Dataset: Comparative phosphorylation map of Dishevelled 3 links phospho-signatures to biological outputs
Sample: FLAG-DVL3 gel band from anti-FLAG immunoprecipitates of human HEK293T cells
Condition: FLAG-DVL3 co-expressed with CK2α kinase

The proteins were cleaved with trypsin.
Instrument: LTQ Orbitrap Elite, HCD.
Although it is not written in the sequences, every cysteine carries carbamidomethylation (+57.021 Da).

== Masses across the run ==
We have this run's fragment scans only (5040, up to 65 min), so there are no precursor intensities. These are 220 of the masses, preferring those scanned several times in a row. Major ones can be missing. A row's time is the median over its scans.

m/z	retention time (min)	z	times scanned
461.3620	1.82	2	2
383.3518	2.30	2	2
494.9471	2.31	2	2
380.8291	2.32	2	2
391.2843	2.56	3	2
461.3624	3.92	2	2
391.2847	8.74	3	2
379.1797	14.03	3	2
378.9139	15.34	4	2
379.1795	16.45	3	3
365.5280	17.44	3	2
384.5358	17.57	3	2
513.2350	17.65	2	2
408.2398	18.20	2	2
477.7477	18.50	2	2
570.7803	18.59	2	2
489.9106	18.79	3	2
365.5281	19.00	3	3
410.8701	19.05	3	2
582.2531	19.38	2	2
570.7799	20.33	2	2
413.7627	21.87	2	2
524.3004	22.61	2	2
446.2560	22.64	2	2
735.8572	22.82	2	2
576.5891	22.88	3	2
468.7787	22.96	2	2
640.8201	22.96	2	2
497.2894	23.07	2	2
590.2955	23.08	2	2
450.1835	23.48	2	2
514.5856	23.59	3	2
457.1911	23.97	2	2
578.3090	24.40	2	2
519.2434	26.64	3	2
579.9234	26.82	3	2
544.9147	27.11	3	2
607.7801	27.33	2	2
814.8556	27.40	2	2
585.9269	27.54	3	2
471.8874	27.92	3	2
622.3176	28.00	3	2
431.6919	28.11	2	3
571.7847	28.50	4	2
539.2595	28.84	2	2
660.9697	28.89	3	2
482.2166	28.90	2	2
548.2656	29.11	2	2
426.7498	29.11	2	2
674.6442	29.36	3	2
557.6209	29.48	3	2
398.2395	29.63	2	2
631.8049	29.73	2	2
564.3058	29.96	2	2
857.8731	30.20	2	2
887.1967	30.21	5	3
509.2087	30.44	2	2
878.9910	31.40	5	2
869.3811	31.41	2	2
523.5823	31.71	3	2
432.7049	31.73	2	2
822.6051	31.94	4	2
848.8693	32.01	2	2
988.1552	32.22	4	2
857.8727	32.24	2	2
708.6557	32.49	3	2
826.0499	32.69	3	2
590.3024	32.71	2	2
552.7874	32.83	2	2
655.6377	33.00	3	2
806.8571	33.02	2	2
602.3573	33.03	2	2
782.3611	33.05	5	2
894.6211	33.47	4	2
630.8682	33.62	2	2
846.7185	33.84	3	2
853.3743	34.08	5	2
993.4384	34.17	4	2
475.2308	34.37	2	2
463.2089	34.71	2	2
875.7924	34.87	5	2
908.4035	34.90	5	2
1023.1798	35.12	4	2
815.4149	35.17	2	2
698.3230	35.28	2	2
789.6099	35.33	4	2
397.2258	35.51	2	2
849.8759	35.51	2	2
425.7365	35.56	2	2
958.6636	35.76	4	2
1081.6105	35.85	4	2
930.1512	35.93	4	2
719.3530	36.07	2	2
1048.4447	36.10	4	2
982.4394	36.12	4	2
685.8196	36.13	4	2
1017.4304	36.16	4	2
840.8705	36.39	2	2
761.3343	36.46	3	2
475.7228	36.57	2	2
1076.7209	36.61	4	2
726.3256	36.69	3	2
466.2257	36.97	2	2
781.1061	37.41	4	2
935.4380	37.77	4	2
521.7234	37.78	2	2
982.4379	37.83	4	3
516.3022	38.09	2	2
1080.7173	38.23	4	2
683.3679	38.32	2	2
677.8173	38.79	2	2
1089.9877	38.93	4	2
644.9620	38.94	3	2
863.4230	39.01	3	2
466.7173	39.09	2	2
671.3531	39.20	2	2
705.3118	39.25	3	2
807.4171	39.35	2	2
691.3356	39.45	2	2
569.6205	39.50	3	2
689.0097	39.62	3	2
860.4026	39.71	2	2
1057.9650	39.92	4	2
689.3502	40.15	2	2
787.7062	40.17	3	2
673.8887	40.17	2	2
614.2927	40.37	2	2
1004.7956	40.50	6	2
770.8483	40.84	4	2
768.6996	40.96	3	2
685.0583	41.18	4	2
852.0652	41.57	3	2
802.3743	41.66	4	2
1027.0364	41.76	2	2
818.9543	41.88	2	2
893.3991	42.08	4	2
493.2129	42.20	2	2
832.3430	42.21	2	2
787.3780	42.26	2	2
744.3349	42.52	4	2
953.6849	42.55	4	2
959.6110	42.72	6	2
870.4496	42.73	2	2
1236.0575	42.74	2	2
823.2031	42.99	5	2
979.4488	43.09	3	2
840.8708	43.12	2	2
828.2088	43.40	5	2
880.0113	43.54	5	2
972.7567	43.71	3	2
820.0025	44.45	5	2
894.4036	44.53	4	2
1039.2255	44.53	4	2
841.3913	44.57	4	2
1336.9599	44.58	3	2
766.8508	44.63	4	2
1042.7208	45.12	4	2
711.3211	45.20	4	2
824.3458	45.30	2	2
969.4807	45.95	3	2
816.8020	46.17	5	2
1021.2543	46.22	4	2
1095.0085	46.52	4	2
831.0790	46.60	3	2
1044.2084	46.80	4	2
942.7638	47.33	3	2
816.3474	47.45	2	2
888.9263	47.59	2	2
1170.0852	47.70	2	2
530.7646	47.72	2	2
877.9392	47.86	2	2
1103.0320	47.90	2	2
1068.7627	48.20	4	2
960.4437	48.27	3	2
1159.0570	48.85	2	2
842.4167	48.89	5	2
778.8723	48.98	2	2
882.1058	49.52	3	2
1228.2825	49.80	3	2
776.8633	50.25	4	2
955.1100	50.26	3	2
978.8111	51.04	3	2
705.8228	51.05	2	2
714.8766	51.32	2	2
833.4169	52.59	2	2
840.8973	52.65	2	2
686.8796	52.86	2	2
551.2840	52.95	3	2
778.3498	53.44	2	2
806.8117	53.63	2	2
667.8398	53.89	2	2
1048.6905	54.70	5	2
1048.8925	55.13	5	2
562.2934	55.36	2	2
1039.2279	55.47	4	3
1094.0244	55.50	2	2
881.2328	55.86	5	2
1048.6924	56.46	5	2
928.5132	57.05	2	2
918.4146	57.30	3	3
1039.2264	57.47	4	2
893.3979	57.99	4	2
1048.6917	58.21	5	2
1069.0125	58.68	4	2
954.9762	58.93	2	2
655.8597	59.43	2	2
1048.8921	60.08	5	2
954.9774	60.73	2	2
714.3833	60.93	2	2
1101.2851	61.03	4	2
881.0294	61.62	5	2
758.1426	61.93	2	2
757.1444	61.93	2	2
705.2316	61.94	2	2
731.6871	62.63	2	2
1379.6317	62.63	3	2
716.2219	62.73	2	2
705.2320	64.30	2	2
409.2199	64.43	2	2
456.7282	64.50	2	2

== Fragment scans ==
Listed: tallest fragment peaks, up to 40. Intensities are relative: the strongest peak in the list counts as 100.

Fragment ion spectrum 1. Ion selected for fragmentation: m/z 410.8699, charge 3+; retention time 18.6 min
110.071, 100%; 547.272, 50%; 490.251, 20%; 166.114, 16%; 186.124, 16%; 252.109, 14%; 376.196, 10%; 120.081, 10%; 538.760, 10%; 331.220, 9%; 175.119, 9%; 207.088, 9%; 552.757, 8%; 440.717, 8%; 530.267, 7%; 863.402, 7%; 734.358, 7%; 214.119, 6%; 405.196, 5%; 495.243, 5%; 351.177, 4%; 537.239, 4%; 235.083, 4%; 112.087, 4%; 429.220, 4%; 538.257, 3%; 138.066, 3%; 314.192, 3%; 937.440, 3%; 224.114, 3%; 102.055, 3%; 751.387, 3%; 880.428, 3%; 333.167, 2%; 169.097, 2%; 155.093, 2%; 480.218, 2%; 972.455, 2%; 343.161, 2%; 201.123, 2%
Ranked matches:
1. HNVEGFTDRR, probability 0.99
Protein: Segment polarity protein dishevelled homolog DVL-3 (DVL3, Q92997)
Peak assignments:
ion	m/z
Imm-E	102.06
Imm-H	110.07
Imm-R-NH3	112.09
Imm-F	120.08
y2++	166.11
y1	175.12
int. NV-CO	186.12
int. NV	214.12
a2	224.11
b2-NH3	235.08
b2	252.11
y2-NH3	314.19
y2	331.22
b3-H2O	333.17
int. NVE	343.16
b3	351.18
y6++	376.20
precursor-NH3+++	405.20
y3-NH3	429.22
y7++	440.72
b4	480.22
y8++	490.25
y4-NH3	530.27
b5	537.24
y9-NH3++	538.76
y9++	547.27
y6-NH3	734.36
y6	751.39
y7-NH3	863.40
y7	880.43

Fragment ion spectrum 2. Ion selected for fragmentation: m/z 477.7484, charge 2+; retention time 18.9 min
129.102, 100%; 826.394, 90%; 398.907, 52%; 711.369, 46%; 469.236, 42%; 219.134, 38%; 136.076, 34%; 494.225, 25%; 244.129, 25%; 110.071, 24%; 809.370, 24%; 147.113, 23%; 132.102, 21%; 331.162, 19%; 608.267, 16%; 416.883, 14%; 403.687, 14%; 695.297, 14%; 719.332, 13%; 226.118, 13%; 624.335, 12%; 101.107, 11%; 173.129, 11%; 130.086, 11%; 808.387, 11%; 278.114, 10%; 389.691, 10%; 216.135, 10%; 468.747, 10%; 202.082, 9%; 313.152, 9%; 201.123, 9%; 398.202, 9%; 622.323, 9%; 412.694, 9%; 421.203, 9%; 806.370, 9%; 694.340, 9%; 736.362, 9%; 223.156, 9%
Ranked matches:
1. KSDYSLNK, probability 0.98
Protein: Syndetin (VPS50, Q96JG6)
Peak assignments:
ion	m/z
a1	101.11
y1-H2O	129.10
y1-NH3	130.09
Imm-Y	136.08
y1	147.11
int. SL-CO	173.13
int. SL	201.12
b2	216.14
y2-NH3	244.13
b3-H2O	313.15
b3	331.16
precursor-H2O++	468.75
precursor-NH3++	469.24
b4	494.23
y5	624.34
b6	694.34
b7	808.39
y7-NH3	809.37
y7	826.39

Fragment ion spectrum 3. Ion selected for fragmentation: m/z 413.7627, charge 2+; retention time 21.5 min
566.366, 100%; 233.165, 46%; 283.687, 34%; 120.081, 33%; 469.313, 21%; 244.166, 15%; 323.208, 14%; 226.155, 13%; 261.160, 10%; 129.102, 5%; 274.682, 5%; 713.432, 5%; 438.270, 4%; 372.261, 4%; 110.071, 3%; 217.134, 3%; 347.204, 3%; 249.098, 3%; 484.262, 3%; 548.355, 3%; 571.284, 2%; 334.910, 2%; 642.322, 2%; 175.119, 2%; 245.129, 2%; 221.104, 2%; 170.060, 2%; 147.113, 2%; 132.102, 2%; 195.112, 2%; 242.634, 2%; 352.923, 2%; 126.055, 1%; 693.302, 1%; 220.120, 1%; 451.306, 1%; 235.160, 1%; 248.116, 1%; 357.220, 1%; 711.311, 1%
Ranked matches:
1. IFPPKPK, probability 0.99
Peak assignments:
ion	m/z
Imm-F	120.08
y1-H2O	129.10
y1	147.11
int. PP	195.11
int. FP-CO	217.13
y2-H2O	226.16
a2	233.17
y4++	235.16
y2	244.17
int. FP	245.13
b2	261.16
y5++	283.69
int. PPK	323.21
y6++	357.22
y3	372.26
y4-H2O	451.31
y4	469.31
y5	566.37
y6	713.43

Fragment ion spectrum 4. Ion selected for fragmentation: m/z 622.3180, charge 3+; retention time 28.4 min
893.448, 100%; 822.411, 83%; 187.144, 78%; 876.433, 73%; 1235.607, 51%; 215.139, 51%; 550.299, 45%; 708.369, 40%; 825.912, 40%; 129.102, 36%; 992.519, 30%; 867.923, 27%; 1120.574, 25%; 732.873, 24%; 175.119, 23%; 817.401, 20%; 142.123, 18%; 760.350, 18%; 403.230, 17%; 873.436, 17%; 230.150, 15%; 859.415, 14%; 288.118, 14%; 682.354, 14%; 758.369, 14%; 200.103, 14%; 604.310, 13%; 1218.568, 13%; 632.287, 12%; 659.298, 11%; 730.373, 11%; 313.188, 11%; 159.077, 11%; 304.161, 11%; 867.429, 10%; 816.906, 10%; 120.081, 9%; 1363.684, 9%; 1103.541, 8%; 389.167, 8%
Ranked matches:
1. ITGETKDQVANSAFVER, probability 0.99
Protein: Heat shock protein HSP 90-alpha (HSP90AA1, P07900)
Peak assignments:
ion	m/z
Imm-F	120.08
int. TG	159.08
y1	175.12
a2	187.14
b2	215.14
int. TK	230.15
int. TGE	288.12
y2	304.16
int. TGET	389.17
y3	403.23
y4	550.30
y5-NH3	604.31
y12++	682.35
y6	708.37
y13++	732.87
y15-H2O++	816.91
y15-NH3++	817.40
y7	822.41
y15++	825.91
y16-H2O++	867.43
y16-NH3++	867.92
b8	873.44
y16++	876.43
y8	893.45
y9	992.52
y10-NH3	1103.54
y10	1120.57
y11-NH3	1218.57
y11	1235.61

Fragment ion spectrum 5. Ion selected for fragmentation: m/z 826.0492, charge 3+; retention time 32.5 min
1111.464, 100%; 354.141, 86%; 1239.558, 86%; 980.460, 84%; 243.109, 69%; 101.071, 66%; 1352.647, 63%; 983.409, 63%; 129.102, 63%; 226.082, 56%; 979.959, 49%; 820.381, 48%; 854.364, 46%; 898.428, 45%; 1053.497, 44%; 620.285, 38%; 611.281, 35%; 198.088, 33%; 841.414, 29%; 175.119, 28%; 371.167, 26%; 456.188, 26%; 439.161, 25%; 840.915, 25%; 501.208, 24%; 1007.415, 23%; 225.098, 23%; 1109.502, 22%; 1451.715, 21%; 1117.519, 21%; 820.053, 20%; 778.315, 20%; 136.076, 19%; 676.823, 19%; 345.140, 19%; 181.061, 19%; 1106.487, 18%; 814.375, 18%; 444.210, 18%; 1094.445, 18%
Ranked matches:
1. QNQFYDTQVIKQENESGYER, probability 0.99
Protein: Heterogeneous nuclear ribonucleoprotein U-like protein 1 (HNRNPUL1, Q9BUJ2)
Peak assignments:
ion	m/z
a1	101.07
Imm-Y	136.08
y1	175.12
b2-H2O	225.10
b2-NH3	226.08
b2	243.11
int. DTQ	345.14
b3-NH3	354.14
b3	371.17
int. DTQV	444.21
b4-NH3	501.21
y5	611.28
y10++	620.29
y11++	676.82
b6-H2O	778.32
precursor-H2O+++	820.05
precursor-NH3+++	820.38
y14++	840.92
y14++ isotope	841.41
y7	854.36
y15++	898.43
y16++	979.96
y16++ isotope	980.46
y8	983.41
b8-H2O	1007.42
y17++	1053.50
y9-NH3	1094.45
b9-H2O	1106.49
y9	1111.46
y18++	1117.52
y10	1239.56
y11	1352.65
y12	1451.72

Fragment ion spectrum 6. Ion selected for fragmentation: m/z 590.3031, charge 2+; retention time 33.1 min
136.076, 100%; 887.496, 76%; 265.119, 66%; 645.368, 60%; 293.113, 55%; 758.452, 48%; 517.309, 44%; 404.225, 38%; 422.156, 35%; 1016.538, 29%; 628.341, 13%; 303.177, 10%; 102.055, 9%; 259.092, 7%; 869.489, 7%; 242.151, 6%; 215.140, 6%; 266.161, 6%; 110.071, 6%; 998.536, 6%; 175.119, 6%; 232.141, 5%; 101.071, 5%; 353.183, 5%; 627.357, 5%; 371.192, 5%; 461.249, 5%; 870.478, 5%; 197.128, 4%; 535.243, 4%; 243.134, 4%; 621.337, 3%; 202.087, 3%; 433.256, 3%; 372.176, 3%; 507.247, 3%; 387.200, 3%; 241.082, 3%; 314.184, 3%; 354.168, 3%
Ranked matches:
1. YEELQITAGR, probability 0.99
Protein: Keratin, type II cytoskeletal 1 (KRT1, P04264) (or a close relative), a common contaminant
Peak assignments:
ion	m/z
Imm-Q	101.07
Imm-E	102.06
Imm-Y	136.08
y1	175.12
int. IT-H2O	197.13
int. IT	215.14
y2	232.14
int. EE-H2O	241.08
int. LQ	242.15
int. EL	243.13
int. EE	259.09
a2	265.12
b2	293.11
y3	303.18
y6-H2O++	314.18
int. ELQ-H2O	353.18
int. EEL-H2O	354.17
int. ELQ	371.19
int. EEL	372.18
y4-NH3	387.20
y4	404.23
b3	422.16
a4	507.25
y5	517.31
b4	535.24
y6-H2O	627.36
y6-NH3	628.34
y6	645.37
y7	758.45
y8-H2O	869.49
y8	887.50
y9-H2O	998.54
y9	1016.54

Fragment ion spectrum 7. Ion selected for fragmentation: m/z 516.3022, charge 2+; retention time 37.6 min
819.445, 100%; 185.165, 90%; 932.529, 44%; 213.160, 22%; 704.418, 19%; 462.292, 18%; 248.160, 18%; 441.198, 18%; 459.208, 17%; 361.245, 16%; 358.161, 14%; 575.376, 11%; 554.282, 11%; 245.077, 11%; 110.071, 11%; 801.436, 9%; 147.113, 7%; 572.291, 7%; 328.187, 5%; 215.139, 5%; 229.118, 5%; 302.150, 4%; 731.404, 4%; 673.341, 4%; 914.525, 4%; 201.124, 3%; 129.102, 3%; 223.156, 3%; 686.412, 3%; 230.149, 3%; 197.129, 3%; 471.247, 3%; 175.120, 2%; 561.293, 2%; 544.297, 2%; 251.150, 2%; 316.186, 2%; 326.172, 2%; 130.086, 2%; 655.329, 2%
Ranked matches:
1. VLDELTLTK, probability 0.99
Protein: Keratin, type I cytoskeletal 10 (KRT10, P13645) (or a close relative), a common contaminant
Peak assignments:
ion	m/z
y1-H2O	129.10
y1-NH3	130.09
y1	147.11
a2	185.17
int. LT-H2O	197.13
int. LD-CO	201.12
b2	213.16
int. LT	215.14
int. LD	229.12
y2-H2O	230.15
int. DE	245.08
y2	248.16
int. TLT	316.19
b3	328.19
int. LDE	358.16
y3	361.25
int. DELT	459.21
y4	462.29
int. LDEL	471.25
y5	575.38
y6-H2O	686.41
y6	704.42
y7-H2O	801.44
y7	819.45
y8-H2O	914.53
y8	932.53

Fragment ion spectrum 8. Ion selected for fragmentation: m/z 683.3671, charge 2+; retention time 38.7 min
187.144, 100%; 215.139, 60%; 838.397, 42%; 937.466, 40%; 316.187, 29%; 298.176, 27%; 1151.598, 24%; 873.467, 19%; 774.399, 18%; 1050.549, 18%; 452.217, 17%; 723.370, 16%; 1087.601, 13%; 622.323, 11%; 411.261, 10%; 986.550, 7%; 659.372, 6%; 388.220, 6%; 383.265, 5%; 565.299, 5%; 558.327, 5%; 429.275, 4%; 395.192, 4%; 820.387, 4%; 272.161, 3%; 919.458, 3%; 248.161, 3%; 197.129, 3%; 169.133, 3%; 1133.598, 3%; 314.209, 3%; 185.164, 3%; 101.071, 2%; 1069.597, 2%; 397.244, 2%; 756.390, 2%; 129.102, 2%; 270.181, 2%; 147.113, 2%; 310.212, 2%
Ranked matches:
1. TLTIVDTGIGM[+15.9949]TK, probability 0.50
2. TLTLVDTGIGM[+15.9949]TK, probability 0.50
Mass alone cannot separate the I and L versions.
Protein: Heat shock protein HSP 90-beta (HSP90AB1, P08238) (or a close relative)
Peak assignments (first sequence):
ion	m/z
y1-H2O	129.10
y1	147.11
a2	187.14
b2-H2O	197.13
b2	215.14
y2	248.16
int. TGI	272.16
b3-H2O	298.18
int. TIV	314.21
b3	316.19
y4-CH4SO	388.22
y3	395.19
b4-H2O	411.26
b4	429.28
y4	452.22
y6-CH4SO	558.33
y5	565.30
y6	622.32
y7-CH4SO	659.37
y7	723.37
y8-CH4SO	774.40
y8-H2O	820.39
y8	838.40
y9-CH4SO	873.47
y9-H2O	919.46
y9	937.47
y10-CH4SO	986.55
y10	1050.55
y11-CH4SO	1087.60
y11	1151.60

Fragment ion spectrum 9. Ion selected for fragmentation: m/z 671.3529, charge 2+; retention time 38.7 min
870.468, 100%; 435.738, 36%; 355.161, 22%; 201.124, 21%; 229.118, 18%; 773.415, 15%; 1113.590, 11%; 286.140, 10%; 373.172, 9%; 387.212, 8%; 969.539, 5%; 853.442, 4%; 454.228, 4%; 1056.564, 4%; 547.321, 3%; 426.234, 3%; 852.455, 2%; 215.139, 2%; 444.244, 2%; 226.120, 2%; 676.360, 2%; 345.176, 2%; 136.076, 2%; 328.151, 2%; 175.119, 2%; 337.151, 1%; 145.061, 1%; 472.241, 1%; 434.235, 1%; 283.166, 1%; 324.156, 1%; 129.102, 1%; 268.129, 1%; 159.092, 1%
Ranked matches:
1. DLGSVPPELTASR, probability 0.99
Protein: Segment polarity protein dishevelled homolog DVL-2 (DVL2, O14641)
Peak assignments:
ion	m/z
int. GS	145.06
y1	175.12
a2	201.12
int. LT	215.14
b2	229.12
b3-H2O	268.13
b3	286.14
int. PPE	324.16
a4	345.18
b4-H2O	355.16
b4	373.17
y7++	387.21
y4	434.24
y8++	435.74
a5	444.24
b5-H2O	454.23
b5	472.24
y5	547.32
y6	676.36
y7	773.42
y8-H2O	852.46
y8-NH3	853.44
y8	870.47
y9	969.54
y10	1056.56
y11	1113.59

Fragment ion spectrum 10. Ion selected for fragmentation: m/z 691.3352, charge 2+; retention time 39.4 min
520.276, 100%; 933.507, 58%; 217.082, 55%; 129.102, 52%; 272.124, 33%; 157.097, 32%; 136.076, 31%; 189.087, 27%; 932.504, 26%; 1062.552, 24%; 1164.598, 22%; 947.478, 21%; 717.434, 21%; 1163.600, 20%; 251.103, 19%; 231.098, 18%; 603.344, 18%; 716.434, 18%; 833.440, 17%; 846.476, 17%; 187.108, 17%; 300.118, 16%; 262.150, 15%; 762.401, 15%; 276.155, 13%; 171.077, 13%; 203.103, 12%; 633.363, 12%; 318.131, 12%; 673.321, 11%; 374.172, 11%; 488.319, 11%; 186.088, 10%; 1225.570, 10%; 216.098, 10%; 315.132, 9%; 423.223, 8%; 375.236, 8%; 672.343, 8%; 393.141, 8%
Ranked matches:
1. GVDYNAEIPFEK, probability 0.99
Protein: Cell division cycle 5-like protein (CDC5L, Q99459)
Peak assignments:
ion	m/z
a2	129.10
Imm-Y	136.08
b2	157.10
int. NA	186.09
b3	272.12
y2	276.16
int. NAE	315.13
int. PFE	374.17
int. DYN	393.14
y3	423.22
y4	520.28
y5	633.36
y6	762.40
y7	833.44
y8	947.48
y10	1225.57

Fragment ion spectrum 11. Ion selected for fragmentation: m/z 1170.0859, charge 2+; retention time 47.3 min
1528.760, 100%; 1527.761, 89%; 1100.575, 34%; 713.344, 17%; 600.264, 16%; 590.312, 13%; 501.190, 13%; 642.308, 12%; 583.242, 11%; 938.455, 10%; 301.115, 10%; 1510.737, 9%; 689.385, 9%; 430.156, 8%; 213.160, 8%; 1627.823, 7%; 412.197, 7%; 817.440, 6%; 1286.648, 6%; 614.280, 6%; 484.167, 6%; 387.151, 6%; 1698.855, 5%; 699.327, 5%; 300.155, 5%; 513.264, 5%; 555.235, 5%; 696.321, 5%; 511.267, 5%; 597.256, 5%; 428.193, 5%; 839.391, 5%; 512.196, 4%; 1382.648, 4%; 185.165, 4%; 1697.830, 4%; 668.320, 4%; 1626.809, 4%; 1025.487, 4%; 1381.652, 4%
Ranked matches:
1. IVNGEEAVPGSWPWQVSLQDK, probability 0.99
Protein: Chymotrypsinogen A (P00766, Bos taurus), a common contaminant
Peak assignments:
ion	m/z
a2	185.17
b2	213.16
int. EAV	300.16
int. NGE	301.12
int. GEEA	387.15
int. PWQ	412.20
int. PGSW	428.19
int. NGEE	430.16
int. PWQV	511.27
b5	513.26
y5	590.31
b6	642.31
y6	689.39
b7-NH3	696.32
b7	713.34
y7	817.44
y9	1100.58
y10	1286.65
y13-NH3	1510.74
y13	1527.76
y13 isotope	1528.76
y14	1626.81
y14 isotope	1627.82

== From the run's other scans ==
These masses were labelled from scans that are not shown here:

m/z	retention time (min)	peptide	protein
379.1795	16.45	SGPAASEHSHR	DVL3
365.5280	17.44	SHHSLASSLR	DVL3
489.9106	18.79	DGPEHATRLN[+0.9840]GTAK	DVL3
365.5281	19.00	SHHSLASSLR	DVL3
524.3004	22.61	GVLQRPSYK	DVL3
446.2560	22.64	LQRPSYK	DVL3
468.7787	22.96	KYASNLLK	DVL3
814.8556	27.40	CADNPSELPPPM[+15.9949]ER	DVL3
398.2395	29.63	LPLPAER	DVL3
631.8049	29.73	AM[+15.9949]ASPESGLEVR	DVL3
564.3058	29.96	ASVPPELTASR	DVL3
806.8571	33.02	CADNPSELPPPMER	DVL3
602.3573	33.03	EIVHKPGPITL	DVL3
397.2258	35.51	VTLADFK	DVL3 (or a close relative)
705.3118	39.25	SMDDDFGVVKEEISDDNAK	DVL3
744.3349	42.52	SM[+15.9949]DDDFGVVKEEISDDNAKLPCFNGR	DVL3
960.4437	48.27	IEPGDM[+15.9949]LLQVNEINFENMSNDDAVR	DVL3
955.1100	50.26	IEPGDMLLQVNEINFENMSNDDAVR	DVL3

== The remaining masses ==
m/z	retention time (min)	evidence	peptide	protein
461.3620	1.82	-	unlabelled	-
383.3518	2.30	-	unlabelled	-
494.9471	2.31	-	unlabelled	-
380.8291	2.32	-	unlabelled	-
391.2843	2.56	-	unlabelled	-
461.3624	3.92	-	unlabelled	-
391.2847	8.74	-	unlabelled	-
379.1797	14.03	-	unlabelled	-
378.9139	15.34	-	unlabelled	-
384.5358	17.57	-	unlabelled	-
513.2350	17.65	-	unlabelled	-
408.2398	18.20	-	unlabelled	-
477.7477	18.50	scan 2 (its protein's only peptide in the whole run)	KSDYSLNK	VPS50 (rests on one peptide)
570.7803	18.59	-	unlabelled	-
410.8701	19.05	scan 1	HNVEGFTDRR	DVL3
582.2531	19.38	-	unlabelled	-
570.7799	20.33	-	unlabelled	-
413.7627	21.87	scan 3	IFPPKPK	-
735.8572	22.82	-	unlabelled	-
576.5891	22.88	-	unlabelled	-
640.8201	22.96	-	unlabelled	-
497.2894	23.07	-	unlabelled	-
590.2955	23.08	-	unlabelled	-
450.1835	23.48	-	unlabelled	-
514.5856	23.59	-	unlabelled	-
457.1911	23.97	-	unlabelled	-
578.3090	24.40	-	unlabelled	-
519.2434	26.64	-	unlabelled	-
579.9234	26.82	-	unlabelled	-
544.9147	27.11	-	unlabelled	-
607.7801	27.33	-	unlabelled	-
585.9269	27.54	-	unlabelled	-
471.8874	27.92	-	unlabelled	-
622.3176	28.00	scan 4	ITGETKDQVANSAFVER	HSP90AA1
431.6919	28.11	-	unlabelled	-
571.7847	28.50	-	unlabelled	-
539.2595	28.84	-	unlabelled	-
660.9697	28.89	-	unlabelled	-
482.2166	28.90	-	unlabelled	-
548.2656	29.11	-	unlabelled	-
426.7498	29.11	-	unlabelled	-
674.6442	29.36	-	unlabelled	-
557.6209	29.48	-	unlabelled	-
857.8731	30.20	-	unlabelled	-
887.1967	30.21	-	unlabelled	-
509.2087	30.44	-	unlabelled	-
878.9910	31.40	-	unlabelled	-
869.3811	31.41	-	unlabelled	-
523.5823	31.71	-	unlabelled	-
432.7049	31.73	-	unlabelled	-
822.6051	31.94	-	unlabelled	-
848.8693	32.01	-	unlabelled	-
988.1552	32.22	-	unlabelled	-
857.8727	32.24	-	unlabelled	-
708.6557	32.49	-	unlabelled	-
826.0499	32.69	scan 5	QNQFYDTQVIKQENESGYER	HNRNPUL1
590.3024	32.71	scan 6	YEELQITAGR	KRT1 (or a close relative), a contaminant
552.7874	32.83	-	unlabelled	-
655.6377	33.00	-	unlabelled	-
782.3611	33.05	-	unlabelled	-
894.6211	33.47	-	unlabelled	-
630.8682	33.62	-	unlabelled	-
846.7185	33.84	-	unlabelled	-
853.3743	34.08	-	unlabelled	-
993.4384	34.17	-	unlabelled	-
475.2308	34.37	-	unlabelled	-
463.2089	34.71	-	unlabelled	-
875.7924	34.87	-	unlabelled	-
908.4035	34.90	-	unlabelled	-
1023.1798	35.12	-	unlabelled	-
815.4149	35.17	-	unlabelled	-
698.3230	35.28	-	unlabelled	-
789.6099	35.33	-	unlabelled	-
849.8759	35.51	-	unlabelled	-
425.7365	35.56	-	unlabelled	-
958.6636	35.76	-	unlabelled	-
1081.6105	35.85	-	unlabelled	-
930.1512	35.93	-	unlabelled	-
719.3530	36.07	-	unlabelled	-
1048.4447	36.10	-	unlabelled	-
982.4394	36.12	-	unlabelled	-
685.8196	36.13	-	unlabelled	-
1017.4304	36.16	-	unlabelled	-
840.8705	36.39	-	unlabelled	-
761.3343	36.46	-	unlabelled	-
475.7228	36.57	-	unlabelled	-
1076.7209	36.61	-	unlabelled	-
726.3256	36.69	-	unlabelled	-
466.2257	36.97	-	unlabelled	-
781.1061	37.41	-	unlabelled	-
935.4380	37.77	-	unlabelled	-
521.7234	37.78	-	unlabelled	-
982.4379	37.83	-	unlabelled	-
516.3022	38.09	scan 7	VLDELTLTK	KRT10 (or a close relative), a contaminant
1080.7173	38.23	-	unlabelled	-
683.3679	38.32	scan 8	TLTIVDTGIGM[+15.9949]TK (I or L uncertain)	HSP90AB1 (or a close relative)
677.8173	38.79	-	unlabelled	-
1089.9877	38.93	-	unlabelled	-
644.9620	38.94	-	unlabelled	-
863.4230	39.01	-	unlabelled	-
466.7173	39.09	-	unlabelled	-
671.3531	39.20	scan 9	DLGSVPPELTASR	DVL2
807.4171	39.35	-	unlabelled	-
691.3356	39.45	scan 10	GVDYNAEIPFEK	CDC5L
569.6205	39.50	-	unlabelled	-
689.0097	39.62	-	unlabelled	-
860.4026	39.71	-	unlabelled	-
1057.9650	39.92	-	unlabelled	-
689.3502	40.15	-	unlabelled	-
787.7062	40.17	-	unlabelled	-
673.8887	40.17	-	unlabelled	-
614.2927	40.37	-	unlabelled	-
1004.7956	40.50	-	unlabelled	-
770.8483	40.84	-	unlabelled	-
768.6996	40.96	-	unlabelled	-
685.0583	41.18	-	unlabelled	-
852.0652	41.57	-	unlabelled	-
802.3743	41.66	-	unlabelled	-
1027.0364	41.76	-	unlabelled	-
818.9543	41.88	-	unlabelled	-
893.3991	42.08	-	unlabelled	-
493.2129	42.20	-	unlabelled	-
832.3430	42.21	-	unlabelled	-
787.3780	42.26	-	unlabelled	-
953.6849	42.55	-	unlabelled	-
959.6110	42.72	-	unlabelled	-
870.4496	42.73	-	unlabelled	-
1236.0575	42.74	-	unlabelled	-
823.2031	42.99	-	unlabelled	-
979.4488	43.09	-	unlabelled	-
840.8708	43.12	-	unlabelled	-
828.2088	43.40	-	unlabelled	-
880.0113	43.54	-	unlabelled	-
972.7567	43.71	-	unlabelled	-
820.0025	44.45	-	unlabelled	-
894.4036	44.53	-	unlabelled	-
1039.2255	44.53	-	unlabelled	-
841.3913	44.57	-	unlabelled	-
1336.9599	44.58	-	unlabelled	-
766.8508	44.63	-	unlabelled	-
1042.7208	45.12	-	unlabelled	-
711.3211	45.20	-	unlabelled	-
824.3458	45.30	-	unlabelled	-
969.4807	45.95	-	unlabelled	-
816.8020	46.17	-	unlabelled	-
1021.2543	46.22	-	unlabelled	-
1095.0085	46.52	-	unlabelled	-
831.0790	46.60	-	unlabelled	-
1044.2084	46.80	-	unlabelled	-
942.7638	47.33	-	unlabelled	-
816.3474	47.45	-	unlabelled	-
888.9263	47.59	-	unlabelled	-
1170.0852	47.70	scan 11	IVNGEEAVPGSWPWQVSLQDK	Chymotrypsinogen A (P00766) of Bos taurus, a contaminant
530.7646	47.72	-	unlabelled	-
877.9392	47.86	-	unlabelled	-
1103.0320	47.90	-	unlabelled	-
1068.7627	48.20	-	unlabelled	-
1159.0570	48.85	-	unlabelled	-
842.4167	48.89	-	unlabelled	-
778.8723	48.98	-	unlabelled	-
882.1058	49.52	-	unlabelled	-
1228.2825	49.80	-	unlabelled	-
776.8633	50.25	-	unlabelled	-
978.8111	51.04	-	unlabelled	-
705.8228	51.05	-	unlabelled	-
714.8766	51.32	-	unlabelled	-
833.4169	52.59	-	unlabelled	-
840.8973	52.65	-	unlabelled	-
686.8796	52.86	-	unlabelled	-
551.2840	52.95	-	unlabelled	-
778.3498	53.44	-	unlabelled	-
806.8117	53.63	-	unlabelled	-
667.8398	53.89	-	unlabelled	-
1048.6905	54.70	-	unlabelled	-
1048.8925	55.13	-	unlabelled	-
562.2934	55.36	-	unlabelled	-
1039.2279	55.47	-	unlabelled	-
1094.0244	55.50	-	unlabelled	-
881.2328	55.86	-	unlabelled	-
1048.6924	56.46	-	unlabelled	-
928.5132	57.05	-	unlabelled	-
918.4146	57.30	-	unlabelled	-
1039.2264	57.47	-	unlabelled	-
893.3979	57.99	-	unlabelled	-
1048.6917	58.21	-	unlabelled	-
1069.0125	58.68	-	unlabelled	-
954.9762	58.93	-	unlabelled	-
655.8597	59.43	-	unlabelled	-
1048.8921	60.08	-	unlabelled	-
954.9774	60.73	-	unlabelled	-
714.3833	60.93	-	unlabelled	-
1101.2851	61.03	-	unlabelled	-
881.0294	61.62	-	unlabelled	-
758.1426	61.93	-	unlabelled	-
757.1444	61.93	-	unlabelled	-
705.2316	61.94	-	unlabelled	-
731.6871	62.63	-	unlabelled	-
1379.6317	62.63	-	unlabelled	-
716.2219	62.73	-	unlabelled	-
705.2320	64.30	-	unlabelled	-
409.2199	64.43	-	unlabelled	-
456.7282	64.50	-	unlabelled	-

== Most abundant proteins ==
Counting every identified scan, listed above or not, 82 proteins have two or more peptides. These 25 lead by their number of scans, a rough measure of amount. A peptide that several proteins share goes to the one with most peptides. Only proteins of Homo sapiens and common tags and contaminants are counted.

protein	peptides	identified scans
Segment polarity protein dishevelled homolog DVL-3 (DVL3, Q92997)	78	158
Heat shock protein HSP 90-beta (HSP90AB1, P08238)	45	49
N-alpha-acetyltransferase 15, NatA auxiliary subunit (NAA15, Q9BXJ9)	36	38
Heterogeneous nuclear ribonucleoprotein U-like protein 1 (HNRNPUL1, Q9BUJ2)	29	34
Chymotrypsinogen A (P00766, Bos taurus), a common contaminant	28	33
Elongation factor 2 (EEF2, P13639)	24	25
DNA replication licensing factor MCM5 (MCM5, P33992)	22	24
Keratin, type II cytoskeletal 1 (KRT1, P04264), a common contaminant	23	23
Glycogen phosphorylase, liver form (PYGL, P06737)	22	23
AP-2 complex subunit alpha-2 (AP2A2, O94973)	21	23
Segment polarity protein dishevelled homolog DVL-2 (DVL2, O14641)	18	23
RNA cytosine C(5)-methyltransferase NSUN2 (NSUN2, Q08J23)	21	21
C-1-tetrahydrofolate synthase, cytoplasmic (MTHFD1, P11586)	21	21
X-ray repair cross-complementing protein 5 (XRCC5, P13010)	20	20
RNA-binding protein EWS (EWSR1, Q01844)	15	20
Nucleolar RNA helicase 2 (DDX21, Q9NR30)	19	19
DNA replication licensing factor MCM3 (MCM3, P25205)	17	18
Heat shock protein HSP 90-alpha (HSP90AA1, P07900)	17	17
Cell division cycle 5-like protein (CDC5L, Q99459)	16	17
AP-2 complex subunit beta (AP2B1, P63010)	16	16
Kinesin-like protein KIF2A (KIF2A, O00139)	15	15
Coatomer subunit beta' (COPB2, P35606)	14	15
DNA replication licensing factor MCM4 (MCM4, P33991)	14	14
DNA replication licensing factor MCM6 (MCM6, Q14566)	14	14
Keratin, type I cytoskeletal 10 (KRT10, P13645), a common contaminant	13	13